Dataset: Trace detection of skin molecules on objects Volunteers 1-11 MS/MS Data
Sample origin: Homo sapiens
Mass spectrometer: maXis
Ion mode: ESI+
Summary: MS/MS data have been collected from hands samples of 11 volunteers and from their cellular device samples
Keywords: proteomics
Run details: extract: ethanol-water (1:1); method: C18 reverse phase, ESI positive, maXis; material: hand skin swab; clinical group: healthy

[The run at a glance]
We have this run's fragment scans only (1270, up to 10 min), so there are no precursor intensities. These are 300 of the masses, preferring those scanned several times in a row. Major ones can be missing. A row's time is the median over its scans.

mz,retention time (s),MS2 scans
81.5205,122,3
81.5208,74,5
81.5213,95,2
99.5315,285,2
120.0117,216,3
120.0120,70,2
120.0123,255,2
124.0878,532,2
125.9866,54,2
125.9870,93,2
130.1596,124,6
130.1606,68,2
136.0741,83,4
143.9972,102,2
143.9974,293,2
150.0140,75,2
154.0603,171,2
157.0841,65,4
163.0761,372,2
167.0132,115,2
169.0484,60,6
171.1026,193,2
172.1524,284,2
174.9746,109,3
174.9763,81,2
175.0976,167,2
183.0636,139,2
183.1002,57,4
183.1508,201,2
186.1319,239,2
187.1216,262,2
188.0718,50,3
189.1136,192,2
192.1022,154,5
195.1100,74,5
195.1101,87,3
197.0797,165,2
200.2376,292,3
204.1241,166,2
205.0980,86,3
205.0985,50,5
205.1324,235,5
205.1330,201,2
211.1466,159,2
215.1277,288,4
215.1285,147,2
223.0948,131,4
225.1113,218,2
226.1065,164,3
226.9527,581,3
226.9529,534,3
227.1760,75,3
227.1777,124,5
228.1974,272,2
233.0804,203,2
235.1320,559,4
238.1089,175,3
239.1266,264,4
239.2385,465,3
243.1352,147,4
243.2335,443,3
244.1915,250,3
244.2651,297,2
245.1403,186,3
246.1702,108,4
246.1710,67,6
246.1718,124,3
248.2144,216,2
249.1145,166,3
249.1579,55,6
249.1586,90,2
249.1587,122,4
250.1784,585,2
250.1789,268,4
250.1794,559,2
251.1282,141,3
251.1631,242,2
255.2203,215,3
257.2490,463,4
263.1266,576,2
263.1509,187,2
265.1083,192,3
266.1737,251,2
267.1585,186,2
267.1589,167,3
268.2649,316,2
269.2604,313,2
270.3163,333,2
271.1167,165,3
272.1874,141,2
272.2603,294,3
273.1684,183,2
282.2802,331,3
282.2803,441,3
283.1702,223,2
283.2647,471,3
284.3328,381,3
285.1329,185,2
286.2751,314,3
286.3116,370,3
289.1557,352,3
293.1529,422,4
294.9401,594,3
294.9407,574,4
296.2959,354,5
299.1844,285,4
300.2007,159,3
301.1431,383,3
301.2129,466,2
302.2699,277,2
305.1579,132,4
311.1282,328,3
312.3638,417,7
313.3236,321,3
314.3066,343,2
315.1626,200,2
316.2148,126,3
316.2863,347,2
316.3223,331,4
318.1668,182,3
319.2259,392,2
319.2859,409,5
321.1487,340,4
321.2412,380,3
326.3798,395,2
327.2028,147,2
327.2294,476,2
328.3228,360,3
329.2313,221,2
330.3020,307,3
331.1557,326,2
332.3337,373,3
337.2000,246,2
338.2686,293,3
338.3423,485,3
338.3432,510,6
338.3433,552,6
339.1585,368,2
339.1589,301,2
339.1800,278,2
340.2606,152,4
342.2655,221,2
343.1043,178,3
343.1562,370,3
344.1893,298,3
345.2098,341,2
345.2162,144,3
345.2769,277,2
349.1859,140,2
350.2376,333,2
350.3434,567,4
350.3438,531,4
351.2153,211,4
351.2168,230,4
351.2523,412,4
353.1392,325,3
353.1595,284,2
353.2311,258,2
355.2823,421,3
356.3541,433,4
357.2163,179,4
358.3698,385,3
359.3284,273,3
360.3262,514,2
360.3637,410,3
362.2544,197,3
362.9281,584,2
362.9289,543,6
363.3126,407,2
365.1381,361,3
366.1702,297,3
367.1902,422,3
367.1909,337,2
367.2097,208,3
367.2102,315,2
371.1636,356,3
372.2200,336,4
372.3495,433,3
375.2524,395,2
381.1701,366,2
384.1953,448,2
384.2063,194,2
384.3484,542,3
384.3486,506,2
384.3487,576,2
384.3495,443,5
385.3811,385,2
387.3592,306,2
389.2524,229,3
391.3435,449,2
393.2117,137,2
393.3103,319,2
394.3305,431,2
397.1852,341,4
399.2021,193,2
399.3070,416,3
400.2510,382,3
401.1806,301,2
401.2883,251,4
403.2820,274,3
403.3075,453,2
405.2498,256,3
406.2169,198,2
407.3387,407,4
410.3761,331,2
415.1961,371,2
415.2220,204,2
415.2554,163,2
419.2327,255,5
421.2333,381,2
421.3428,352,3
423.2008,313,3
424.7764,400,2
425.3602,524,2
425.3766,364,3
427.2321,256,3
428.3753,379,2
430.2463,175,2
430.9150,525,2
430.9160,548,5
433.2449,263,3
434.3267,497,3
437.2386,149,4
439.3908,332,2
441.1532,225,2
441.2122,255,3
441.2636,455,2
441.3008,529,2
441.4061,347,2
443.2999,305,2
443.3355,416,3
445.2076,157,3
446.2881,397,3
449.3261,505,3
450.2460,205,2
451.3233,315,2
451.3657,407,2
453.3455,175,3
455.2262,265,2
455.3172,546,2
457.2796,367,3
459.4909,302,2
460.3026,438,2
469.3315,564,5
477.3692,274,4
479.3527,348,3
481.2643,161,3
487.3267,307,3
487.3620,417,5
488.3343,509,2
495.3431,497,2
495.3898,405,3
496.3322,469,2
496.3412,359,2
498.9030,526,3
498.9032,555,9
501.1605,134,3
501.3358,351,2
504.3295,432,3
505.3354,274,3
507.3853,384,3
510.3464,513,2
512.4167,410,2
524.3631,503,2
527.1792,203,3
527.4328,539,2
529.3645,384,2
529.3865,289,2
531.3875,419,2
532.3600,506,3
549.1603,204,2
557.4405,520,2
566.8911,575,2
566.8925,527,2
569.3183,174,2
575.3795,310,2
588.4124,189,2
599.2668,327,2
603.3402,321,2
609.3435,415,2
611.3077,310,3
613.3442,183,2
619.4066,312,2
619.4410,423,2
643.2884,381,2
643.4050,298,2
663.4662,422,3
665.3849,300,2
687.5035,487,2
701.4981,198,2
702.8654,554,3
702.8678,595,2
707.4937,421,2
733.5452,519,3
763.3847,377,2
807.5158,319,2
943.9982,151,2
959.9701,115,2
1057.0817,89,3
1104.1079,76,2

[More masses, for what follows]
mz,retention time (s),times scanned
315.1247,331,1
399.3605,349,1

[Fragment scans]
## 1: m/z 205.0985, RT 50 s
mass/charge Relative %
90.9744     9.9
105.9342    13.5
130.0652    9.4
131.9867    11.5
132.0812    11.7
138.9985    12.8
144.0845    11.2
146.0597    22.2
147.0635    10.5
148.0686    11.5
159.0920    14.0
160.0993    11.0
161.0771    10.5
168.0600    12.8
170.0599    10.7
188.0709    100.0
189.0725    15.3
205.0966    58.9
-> Ion C11H13N2O2+, likely [M+H]+ of C11H12N2O2; structure open. Likely class: Carboxylic acids and derivatives.
Possible structures for C11H12N2O2 [M+H]+ (probability): Tryptophan, NC(Cc1c[nH]c2ccccc12)C(=O)O (0.24); 2-(1H-indol-3-ylmethylamino)acetic acid, O=C(O)CNCc1c[nH]c2ccccc12 (0.08); other (0.68)
Peak formulas, by exact mass: 205.0966 C11H13N2O2+ (precursor); 188.0709 C11H10NO2+ (loss of NH3); 170.0599 C11H8NO+ (loss of H2O + NH3); 160.0993 C10H12N2+•; 159.0920 C10H11N2+ (loss of CH2O2); 146.0597 C9H8NO+ (loss of C2H5NO); 132.0812 C9H10N+ (loss of C2H3NO2); 130.0652 C9H8N+ (loss of C2H5NO2)

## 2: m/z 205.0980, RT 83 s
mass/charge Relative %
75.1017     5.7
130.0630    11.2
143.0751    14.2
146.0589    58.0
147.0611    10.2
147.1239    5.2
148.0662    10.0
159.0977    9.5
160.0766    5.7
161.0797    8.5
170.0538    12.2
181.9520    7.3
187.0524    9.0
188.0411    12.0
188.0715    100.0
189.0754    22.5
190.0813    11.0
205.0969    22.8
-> Ion C11H13N2O2+, likely [M+H]+ of C11H12N2O2; structure open.
Possible structures for C11H12N2O2 [M+H]+ (probability): Tryptophan, NC(Cc1c[nH]c2ccccc12)C(=O)O (0.17); 2-(1H-indol-3-ylmethylamino)acetic acid, O=C(O)CNCc1c[nH]c2ccccc12 (0.10); other (0.73)
Peak formulas, by exact mass: 205.0969 C11H13N2O2+ (precursor); 188.0715 C11H10NO2+ (loss of NH3); 160.0766 C10H10NO+ (loss of CH3NO); 146.0589 C9H8NO+ (loss of C2H5NO)

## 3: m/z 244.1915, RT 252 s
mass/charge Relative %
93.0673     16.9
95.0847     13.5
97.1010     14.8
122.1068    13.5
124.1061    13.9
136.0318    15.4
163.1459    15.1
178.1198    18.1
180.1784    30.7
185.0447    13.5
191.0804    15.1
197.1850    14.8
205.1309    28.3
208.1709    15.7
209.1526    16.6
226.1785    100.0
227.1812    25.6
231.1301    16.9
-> Ion C13H26NO3+, likely [M+H]+ of C13H25NO3; structure open. Much of the strong signal is not assigned to this ion.

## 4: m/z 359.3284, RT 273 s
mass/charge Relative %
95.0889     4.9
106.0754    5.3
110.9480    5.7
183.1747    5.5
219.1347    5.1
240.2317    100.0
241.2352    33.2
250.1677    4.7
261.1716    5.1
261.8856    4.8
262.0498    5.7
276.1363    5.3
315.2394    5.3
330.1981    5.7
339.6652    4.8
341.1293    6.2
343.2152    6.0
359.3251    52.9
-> [M]+ of C20H43N2O3; a weak lead is CCCCCCCCCCCC(=O)NCCC[N+](C)(C)CC(O)CO or something close to it. Likely class: Fatty Acyls. This scan alone may not settle the call.
Peak formulas, by exact mass: 359.3251 C20H43N2O3+ (precursor); 240.2317 C15H30NO+ (loss of C5H13NO2); 183.1747 C12H23O+ (loss of C8H20N2O2)

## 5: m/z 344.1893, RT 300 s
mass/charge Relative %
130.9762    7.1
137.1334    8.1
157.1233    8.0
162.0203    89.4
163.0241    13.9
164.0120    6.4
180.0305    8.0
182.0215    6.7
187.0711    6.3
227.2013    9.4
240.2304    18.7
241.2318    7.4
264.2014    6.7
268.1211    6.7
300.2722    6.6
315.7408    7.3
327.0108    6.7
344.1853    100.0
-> Likely 2-[dodecanoyl(methyl)amino]ethanesulfonic acid, CCCCCCCCCCCC(=O)N(C)CCS(=O)(=O)O or a close isomer (C15H31NO4S, [M+Na]+). Likely class: Fatty Acyls. This scan alone may not settle the call.
Peak formulas, by exact mass: 344.1853 C15H31NNaO4S+ (precursor); 240.2304 C15H30NO+ (loss of HNaO3S); 227.2013 C14H27O2+ (loss of CH4NNaO2S); 162.0203 C3H9NNaO3S+ (loss of C12H22O); 157.1233 C9H17O2+ (loss of C6H14NNaO2S); 137.1334 C10H17+; 130.9762 C2H4NaO3S+

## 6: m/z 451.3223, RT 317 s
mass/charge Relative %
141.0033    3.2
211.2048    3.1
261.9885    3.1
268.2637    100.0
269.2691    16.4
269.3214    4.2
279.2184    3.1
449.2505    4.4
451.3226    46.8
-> [M+H]+ of C22H46N2O5S; a weak lead is CCCCCCCCCCCCCC(=O)NCCC[N+](C)(C)CC(O)CS(=O)(=O)[O-] or something close to it.
Peak formulas, by exact mass: 451.3226 C22H47N2O5S+ (precursor); 269.3214 C19H41+ (loss of C3H6N2O5S); 268.2637 C17H34NO+ (loss of C5H13NO4S)

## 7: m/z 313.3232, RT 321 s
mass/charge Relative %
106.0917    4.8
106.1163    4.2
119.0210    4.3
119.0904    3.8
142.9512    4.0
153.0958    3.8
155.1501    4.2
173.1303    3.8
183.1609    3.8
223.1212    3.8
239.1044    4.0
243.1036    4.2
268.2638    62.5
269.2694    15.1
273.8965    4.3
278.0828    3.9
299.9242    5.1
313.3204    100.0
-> Ion C19H41N2O+, likely [M+H]+ of C19H40N2O; structure open.
Peak formulas, by exact mass: 313.3204 C19H41N2O+ (precursor); 268.2638 C17H34NO+ (loss of C2H7N)

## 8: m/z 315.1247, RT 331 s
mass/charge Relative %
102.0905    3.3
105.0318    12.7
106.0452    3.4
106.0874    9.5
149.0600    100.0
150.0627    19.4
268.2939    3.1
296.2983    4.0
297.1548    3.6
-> Likely Diethylene glycol dibenzoate, O=C(OCCOCCOC(=O)c1ccccc1)c1ccccc1 (C18H18O5, [M+H]+). This scan alone may not settle the call.
Possible structures for C18H18O5 [M+H]+ (probability): Diethylene glycol dibenzoate, O=C(OCCOCCOC(=O)c1ccccc1)c1ccccc1 (0.78); other (0.22)
Peak formulas, by exact mass: 149.0600 C9H9O2+ (loss of C9H10O3)

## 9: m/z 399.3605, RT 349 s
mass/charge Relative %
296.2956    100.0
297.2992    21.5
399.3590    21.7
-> Likely pendecamaine, CCCCCCCCCCCCCCCC(=O)NCCC[N+](C)(C)CC(=O)[O-] or a close isomer (C23H46N2O3, [M+H]+).
Peak formulas, by exact mass: 399.3590 C23H47N2O3+ (precursor); 296.2956 C19H38NO+ (loss of C4H9NO2)

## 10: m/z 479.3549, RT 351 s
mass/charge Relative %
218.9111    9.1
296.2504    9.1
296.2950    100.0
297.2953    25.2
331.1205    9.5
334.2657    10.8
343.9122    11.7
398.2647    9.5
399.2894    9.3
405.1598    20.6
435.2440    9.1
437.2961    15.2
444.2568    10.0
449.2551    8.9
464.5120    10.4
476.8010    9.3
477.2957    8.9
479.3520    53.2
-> [M+H]+ of C24H50N2O5S; a weak lead is CCCCCCCCCCCCCCCC(=O)NCCC[N+](C)(C)CC(O)CS(=O)(=O)[O-] or something close to it. This scan alone may not settle the call.
Peak formulas, by exact mass: 479.3520 C24H51N2O5S+ (precursor); 296.2950 C19H38NO+ (loss of C5H13NO4S)

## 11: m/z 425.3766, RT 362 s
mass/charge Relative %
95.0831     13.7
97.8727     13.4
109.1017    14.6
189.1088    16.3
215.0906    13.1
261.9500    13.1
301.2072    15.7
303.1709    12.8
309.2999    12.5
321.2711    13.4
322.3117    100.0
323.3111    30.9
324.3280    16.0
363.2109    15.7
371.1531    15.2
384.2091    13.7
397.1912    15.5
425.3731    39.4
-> Ion C25H49N2O3+, likely [M+H]+ of C25H48N2O3; structure open. Much of the strong signal is not assigned to this ion.

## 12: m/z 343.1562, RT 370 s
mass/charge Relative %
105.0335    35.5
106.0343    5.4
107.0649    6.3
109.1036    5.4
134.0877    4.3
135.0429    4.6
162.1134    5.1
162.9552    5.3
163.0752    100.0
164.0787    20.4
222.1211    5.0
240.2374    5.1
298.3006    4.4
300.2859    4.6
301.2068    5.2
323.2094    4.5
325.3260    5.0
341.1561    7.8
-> [M+H]+ of C20H22O5; a weak lead is Di(propylene glycol) dibenzoate, CC(COCC(C)OC(=O)c1ccccc1)OC(=O)c1ccccc1 or something close to it. This scan alone may not settle the call.
Possible structures for C20H22O5 [M+H]+ (probability): Di(propylene glycol) dibenzoate, CC(COCC(C)OC(=O)c1ccccc1)OC(=O)c1ccccc1 (0.46); 2-(2-benzoyloxypropoxy)propyl benzoate, CC(COC(=O)c1ccccc1)OCC(C)OC(=O)c1ccccc1 (0.19); 3-(3-benzoyloxypropoxy)propyl benzoate, O=C(OCCCOCCCOC(=O)c1ccccc1)c1ccccc1 (0.07); other (0.28)
Peak formulas, by exact mass: 163.0752 C10H11O2+ (loss of C10H12O3); 135.0429 C8H7O2+; 105.0335 C7H5O+

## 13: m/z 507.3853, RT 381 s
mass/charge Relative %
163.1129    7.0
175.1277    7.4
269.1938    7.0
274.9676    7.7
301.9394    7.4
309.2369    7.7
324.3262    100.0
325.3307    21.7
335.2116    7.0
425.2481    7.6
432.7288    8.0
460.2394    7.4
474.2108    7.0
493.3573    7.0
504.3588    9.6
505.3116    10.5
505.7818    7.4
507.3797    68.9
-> Likely CCCCCCCCCCCCCCCCCC(=O)NCCC[N+](C)(C)CC(O)CS(=O)(=O)[O-] or a close isomer (C26H54N2O5S, [M+H]+).
Peak formulas, by exact mass: 507.3797 C26H55N2O5S+ (precursor); 324.3262 C21H42NO+ (loss of C5H13NO4S); 309.2369 C14H33N2O5+ (loss of C12H22S); 269.1938 C16H29OS+

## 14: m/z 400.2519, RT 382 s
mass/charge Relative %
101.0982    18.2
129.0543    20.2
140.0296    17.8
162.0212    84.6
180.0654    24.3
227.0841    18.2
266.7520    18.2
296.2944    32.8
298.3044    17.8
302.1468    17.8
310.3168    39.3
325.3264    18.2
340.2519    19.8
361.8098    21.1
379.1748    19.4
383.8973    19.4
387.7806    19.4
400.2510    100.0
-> Ion C19H39NNaO4S+, likely [M+Na]+ of C19H39NO4S; structure open.

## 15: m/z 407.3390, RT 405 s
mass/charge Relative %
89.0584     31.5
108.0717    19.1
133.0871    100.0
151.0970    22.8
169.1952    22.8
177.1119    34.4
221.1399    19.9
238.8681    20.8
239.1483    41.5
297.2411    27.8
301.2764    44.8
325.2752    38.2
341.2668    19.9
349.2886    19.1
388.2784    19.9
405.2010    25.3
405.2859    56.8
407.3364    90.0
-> Ion C22H47O6+, likely [M+H]+ of C22H46O6; structure open.

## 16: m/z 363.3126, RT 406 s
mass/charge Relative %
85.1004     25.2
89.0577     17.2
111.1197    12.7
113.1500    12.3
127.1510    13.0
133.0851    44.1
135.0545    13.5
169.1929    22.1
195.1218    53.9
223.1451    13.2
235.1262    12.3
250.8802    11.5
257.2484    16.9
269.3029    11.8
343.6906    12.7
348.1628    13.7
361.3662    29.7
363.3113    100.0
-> [M+H]+ of C20H42O5; a weak lead is 3,6,9,12-Tetraoxatetracosan-1-ol, CCCCCCCCCCCCOCCOCCOCCOCCO or something close to it.

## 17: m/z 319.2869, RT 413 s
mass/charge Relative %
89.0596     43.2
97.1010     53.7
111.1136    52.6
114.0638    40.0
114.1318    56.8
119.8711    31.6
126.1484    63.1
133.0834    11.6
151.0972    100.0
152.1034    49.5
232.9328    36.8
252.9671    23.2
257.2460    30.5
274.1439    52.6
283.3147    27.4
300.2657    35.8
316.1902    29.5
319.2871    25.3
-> Ion C18H39O4+, likely [M+H]+ of C18H38O4; structure open. Much of the strong signal is not assigned to this ion.

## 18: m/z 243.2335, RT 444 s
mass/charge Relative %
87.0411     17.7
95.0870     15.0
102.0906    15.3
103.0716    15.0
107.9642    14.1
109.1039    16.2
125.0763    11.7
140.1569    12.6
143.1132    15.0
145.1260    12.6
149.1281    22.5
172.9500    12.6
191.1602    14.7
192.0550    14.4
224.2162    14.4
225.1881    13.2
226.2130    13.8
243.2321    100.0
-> Ion C15H31O2+, likely [M+H]+ of C15H30O2; structure open. Much of the strong signal is not assigned to this ion.

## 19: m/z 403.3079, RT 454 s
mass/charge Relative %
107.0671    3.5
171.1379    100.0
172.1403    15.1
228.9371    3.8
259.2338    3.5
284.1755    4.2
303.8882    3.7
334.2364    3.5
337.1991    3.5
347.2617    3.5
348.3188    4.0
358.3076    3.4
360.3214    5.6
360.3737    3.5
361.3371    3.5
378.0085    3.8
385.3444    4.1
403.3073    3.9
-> [M+H]+ of C22H42O6; a weak lead is Triethylene glycol bis(2-ethylhexanoate), CCCCC(CC)C(=O)OCCOCCOCCOC(=O)C(CC)CCCC or something close to it.
Possible structures for C22H42O6 [M+H]+ (probability): Triethylene glycol bis(2-ethylhexanoate), CCCCC(CC)C(=O)OCCOCCOCCOC(=O)C(CC)CCCC (0.31); 2-[2-[2-(2-ethylhexanoyloxy)ethoxy]ethoxy]ethyl octanoate, CCCCCCCC(=O)OCCOCCOCCOC(=O)C(CC)CCCC (0.03); other (0.66)
Peak formulas, by exact mass: 403.3073 C22H43O6+ (precursor); 171.1379 C10H19O2+

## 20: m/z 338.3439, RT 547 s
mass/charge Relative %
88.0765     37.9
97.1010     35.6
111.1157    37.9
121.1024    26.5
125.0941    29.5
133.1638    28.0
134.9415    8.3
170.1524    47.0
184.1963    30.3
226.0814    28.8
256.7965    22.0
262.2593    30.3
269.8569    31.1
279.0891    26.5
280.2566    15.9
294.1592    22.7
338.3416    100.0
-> Ion C22H44NO+, likely [M+H]+ of C22H43NO; structure open.

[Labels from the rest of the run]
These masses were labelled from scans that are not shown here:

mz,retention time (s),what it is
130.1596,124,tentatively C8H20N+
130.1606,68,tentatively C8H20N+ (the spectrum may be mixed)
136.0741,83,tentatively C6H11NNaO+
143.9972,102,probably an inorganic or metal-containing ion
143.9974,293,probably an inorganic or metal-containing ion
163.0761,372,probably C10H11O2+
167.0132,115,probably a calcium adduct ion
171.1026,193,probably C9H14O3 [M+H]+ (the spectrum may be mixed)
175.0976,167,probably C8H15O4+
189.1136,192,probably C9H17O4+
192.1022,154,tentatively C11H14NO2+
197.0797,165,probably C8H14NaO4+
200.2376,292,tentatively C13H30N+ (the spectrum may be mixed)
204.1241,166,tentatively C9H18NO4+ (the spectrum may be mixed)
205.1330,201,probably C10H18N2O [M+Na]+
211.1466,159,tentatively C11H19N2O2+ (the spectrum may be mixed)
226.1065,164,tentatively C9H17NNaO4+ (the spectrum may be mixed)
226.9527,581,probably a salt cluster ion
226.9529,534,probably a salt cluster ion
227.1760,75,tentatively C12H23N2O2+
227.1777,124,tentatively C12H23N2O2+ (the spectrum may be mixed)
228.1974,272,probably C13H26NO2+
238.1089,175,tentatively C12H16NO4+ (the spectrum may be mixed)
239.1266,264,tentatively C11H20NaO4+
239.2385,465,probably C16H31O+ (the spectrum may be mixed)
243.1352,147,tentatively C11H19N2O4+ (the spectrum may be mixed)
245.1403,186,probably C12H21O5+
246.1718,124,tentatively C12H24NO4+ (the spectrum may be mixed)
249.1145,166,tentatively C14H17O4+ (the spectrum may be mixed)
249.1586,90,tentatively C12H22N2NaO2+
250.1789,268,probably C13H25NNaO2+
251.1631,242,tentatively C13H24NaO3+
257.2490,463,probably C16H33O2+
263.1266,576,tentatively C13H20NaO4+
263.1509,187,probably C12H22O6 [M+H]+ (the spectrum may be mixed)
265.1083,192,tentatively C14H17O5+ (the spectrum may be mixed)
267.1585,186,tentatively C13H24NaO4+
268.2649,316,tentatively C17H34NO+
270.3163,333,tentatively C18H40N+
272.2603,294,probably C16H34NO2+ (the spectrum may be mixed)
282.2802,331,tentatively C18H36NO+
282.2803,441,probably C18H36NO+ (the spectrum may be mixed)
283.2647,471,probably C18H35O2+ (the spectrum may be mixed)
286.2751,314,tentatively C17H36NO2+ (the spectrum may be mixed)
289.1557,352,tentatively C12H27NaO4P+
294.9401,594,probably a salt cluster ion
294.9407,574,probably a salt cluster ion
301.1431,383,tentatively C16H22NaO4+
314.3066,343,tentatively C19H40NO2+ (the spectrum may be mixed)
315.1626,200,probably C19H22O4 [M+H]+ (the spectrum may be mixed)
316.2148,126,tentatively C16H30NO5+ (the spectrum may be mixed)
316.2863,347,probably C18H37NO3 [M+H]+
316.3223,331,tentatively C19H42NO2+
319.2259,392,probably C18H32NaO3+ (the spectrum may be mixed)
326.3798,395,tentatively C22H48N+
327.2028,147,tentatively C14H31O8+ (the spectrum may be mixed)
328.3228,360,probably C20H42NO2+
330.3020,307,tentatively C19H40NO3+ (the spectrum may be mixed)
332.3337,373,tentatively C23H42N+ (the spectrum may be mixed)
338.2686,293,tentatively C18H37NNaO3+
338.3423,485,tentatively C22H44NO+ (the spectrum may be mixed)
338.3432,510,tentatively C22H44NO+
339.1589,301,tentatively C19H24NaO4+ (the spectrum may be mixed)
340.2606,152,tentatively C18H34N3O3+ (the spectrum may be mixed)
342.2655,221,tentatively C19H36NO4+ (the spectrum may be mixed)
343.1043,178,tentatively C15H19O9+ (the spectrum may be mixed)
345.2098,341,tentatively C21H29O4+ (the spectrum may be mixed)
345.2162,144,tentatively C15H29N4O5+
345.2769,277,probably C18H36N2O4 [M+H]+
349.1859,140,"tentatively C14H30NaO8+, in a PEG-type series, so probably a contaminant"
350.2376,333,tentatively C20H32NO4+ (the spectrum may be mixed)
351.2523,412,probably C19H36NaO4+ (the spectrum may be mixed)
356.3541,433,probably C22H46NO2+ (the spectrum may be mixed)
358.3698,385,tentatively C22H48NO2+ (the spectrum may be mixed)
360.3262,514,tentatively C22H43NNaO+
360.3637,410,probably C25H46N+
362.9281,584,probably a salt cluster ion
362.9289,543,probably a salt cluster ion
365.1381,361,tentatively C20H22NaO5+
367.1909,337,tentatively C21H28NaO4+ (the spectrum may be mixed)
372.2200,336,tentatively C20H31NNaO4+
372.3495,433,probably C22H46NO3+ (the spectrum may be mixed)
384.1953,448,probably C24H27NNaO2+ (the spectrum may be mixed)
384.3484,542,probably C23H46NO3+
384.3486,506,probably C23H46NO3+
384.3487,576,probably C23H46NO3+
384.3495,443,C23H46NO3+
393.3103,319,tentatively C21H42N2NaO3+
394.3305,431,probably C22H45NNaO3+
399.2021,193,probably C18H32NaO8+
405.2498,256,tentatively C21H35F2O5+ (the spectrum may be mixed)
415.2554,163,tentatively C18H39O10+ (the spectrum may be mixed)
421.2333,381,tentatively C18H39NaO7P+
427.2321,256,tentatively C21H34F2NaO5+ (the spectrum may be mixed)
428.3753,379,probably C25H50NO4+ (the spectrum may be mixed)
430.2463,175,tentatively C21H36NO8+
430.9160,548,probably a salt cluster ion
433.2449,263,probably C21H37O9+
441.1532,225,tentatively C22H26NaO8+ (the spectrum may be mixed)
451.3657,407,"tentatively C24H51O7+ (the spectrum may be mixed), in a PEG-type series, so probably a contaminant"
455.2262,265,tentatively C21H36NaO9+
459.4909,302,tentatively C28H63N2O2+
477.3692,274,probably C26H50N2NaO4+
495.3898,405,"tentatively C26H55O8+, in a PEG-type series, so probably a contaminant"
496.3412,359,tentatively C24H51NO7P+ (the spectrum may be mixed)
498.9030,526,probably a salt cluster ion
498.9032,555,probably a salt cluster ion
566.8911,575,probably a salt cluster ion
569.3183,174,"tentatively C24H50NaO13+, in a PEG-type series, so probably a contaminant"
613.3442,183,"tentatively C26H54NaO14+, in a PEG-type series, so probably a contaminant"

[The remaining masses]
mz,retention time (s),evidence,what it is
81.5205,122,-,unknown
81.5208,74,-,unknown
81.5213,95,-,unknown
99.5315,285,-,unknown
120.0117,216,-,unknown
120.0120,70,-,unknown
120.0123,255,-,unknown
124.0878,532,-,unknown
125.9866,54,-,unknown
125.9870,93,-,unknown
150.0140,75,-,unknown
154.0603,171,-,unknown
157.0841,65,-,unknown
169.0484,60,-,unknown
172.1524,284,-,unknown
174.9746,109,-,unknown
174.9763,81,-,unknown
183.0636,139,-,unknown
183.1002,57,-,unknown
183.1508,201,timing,probably [M+H]+ of the molecule that gives 205.1330 (C10H18N2O)
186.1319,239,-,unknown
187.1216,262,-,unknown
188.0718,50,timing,probably [M+H-NH3]+ of the molecule that gives 205.0985 (C11H12N2O2)
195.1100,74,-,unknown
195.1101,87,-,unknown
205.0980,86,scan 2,probably C11H12N2O2 [M+H]+
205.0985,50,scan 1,probably C11H12N2O2 [M+H]+
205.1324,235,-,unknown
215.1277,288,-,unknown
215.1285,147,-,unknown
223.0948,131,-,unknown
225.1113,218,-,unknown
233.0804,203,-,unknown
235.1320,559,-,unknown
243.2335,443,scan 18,probably C15H30O2 [M+H]+ (the spectrum may be mixed)
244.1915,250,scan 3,probably C13H25NO3 [M+H]+ (the spectrum may be mixed)
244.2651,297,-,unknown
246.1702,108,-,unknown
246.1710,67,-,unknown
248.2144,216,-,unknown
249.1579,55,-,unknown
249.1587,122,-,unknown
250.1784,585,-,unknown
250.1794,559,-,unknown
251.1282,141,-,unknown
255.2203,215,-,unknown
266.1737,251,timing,probably [M+Na]+ of the molecule that gives 244.1915 (C13H25NO3)
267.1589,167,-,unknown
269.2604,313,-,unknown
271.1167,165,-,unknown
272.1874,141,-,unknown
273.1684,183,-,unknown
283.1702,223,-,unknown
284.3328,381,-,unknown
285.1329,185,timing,probably [M+Na]+ of the molecule that gives 263.1509 (C12H22O6)
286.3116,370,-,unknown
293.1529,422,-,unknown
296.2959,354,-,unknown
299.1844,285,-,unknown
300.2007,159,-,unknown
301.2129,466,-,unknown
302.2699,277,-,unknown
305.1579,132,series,"likely an ethoxylated polymer, in a series 44.026 Da apart in neutral mass"
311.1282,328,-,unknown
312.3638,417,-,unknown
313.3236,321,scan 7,probably C19H40N2O [M+H]+
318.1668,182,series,"likely an ethoxylated polymer, in a series 44.026 Da apart in neutral mass"
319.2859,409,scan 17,"probably C18H38O4 [M+H]+ (the spectrum may be mixed), in a PEG-type series, so probably a contaminant"
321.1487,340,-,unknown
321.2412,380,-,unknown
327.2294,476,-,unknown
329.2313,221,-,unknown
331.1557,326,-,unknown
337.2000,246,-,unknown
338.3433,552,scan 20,probably C22H43NO [M+H]+
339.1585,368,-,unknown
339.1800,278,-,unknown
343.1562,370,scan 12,"tentatively Di(propylene glycol) dibenzoate or an isomer, C20H22O5 [M+H]+, usually a lab contaminant"
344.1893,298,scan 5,"likely 2-[dodecanoyl(methyl)amino]ethanesulfonic acid or an isomer, C15H31NO4S [M+Na]+, usually a lab contaminant"
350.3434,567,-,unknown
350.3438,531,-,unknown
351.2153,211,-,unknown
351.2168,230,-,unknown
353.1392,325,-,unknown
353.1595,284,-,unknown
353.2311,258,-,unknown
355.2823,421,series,"likely an ethoxylated polymer, in a series 44.026 Da apart in neutral mass"
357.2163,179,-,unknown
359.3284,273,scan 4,"tentatively CCCCCCCCCCCC(=O)NCCC[N+](C)(C)CC(O)CO or an isomer, C20H43N2O3 [M]+, usually a lab contaminant"
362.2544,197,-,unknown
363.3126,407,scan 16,"tentatively 3,6,9,12-Tetraoxatetracosan-1-ol or an isomer, C20H42O5 [M+H]+, usually a lab contaminant"
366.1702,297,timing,"probably [M+2Na-H]+ of the molecule that gives 344.1893 (C15H31NO4S), usually a lab contaminant"
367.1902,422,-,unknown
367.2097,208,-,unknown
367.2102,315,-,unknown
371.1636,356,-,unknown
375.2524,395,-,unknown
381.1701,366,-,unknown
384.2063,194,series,"likely an ethoxylated polymer, in a series 44.026 Da apart in neutral mass"
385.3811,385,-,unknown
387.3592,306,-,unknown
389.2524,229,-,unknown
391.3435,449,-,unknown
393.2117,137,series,"likely an ethoxylated polymer, in a series 44.026 Da apart in neutral mass"
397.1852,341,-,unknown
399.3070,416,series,"likely an ethoxylated polymer, in a series 44.026 Da apart in neutral mass"
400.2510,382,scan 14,probably C19H39NO4S [M+Na]+
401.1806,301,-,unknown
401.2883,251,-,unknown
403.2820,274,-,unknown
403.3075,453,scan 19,"tentatively Triethylene glycol bis(2-ethylhexanoate) or an isomer, C22H42O6 [M+H]+, usually a lab contaminant"
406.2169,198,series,"likely an ethoxylated polymer, in a series 44.026 Da apart in neutral mass"
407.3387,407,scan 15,"probably C22H46O6 [M+H]+, in a PEG-type series, so probably a contaminant"
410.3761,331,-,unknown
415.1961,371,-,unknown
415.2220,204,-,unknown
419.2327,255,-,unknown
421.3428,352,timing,"probably [M+Na]+ of the molecule that gives 399.3605 (likely pendecamaine or an isomer), usually a lab contaminant"
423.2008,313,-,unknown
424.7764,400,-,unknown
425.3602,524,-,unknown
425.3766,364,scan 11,probably C25H48N2O3 [M+H]+ (the spectrum may be mixed)
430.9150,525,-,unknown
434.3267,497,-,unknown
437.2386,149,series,"likely an ethoxylated polymer, in a series 44.026 Da apart in neutral mass"
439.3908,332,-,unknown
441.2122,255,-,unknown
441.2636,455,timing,"probably [M+K]+ of the molecule that gives 403.3075 (tentatively Triethylene glycol bis(2-ethylhexanoate) or an isomer), usually a lab contaminant"
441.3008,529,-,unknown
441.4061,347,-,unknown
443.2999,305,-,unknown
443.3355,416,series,"likely an ethoxylated polymer, in a series 44.026 Da apart in neutral mass"
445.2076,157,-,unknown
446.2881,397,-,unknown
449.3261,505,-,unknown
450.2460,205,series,"likely an ethoxylated polymer, in a series 44.026 Da apart in neutral mass"
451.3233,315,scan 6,"tentatively CCCCCCCCCCCCCC(=O)NCCC[N+](C)(C)CC(O)CS(=O)(=O)[O-] or an isomer, C22H46N2O5S [M+H]+, usually a lab contaminant"
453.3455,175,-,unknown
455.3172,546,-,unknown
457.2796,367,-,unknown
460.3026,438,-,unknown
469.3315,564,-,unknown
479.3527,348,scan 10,"tentatively CCCCCCCCCCCCCCCC(=O)NCCC[N+](C)(C)CC(O)CS(=O)(=O)[O-] or an isomer, C24H50N2O5S [M+H]+, usually a lab contaminant"
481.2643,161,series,"likely an ethoxylated polymer, in a series 44.026 Da apart in neutral mass"
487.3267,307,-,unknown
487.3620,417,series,"likely an ethoxylated polymer, in a series 44.026 Da apart in neutral mass"
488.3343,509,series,"likely an ethoxylated polymer, in a series 44.026 Da apart in neutral mass"
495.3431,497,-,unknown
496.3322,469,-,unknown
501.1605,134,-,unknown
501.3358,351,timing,"probably [M+Na]+ of the molecule that gives 479.3527 (C24H50N2O5S), usually a lab contaminant"
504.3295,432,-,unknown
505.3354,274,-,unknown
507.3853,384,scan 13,"likely CCCCCCCCCCCCCCCCCC(=O)NCCC[N+](C)(C)CC(O)CS(=O)(=O)[O-] or an isomer, C26H54N2O5S [M+H]+, usually a lab contaminant"
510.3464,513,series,"likely an ethoxylated polymer, in a series 44.026 Da apart in neutral mass"
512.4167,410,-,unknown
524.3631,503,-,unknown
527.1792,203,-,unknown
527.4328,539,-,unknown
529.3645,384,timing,"probably [M+Na]+ of the molecule that gives 507.3853 (C26H54N2O5S), usually a lab contaminant"
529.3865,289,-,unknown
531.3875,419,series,"likely an ethoxylated polymer, in a series 44.026 Da apart in neutral mass"
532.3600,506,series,"likely an ethoxylated polymer, in a series 44.026 Da apart in neutral mass"
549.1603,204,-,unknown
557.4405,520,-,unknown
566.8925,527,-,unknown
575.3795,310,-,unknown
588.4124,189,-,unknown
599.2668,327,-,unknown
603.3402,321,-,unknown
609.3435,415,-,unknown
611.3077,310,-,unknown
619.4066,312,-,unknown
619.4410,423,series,"likely an ethoxylated polymer, in a series 44.026 Da apart in neutral mass"
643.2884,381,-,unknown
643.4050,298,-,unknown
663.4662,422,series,"likely an ethoxylated polymer, in a series 44.026 Da apart in neutral mass"
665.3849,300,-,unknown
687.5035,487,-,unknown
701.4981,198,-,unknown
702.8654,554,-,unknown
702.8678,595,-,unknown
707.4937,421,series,"likely an ethoxylated polymer, in a series 44.026 Da apart in neutral mass"
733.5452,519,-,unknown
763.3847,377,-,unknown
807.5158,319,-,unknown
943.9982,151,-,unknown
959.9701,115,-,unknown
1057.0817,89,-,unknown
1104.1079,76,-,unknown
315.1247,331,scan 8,"likely Diethylene glycol dibenzoate, C18H18O5 [M+H]+, usually a lab contaminant"
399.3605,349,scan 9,"likely pendecamaine or an isomer, C23H46N2O3 [M+H]+, usually a lab contaminant"

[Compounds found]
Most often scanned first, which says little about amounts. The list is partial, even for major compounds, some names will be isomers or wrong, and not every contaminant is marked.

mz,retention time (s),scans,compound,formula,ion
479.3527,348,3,"tentatively CCCCCCCCCCCCCCCC(=O)NCCC[N+](C)(C)CC(O)CS(=O)(=O)[O-] or an isomer, usually a lab contaminant",C24H50N2O5S,[M+H]+
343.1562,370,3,"tentatively Di(propylene glycol) dibenzoate or an isomer, usually a lab contaminant",C20H22O5,[M+H]+
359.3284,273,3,"tentatively CCCCCCCCCCCC(=O)NCCC[N+](C)(C)CC(O)CO or an isomer, usually a lab contaminant",C20H43N2O3,[M]+
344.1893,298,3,"likely 2-[dodecanoyl(methyl)amino]ethanesulfonic acid or an isomer, usually a lab contaminant",C15H31NO4S,[M+Na]+
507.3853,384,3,"likely CCCCCCCCCCCCCCCCCC(=O)NCCC[N+](C)(C)CC(O)CS(=O)(=O)[O-] or an isomer, usually a lab contaminant",C26H54N2O5S,[M+H]+
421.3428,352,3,"likely pendecamaine or an isomer, usually a lab contaminant",C23H46N2O3,probably [M+Na]+
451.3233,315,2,"tentatively CCCCCCCCCCCCCC(=O)NCCC[N+](C)(C)CC(O)CS(=O)(=O)[O-] or an isomer, usually a lab contaminant",C22H46N2O5S,[M+H]+
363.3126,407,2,"tentatively 3,6,9,12-Tetraoxatetracosan-1-ol or an isomer, usually a lab contaminant",C20H42O5,[M+H]+
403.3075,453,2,"tentatively Triethylene glycol bis(2-ethylhexanoate) or an isomer, usually a lab contaminant",C22H42O6,[M+H]+
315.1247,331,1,"likely Diethylene glycol dibenzoate, usually a lab contaminant",C18H18O5,[M+H]+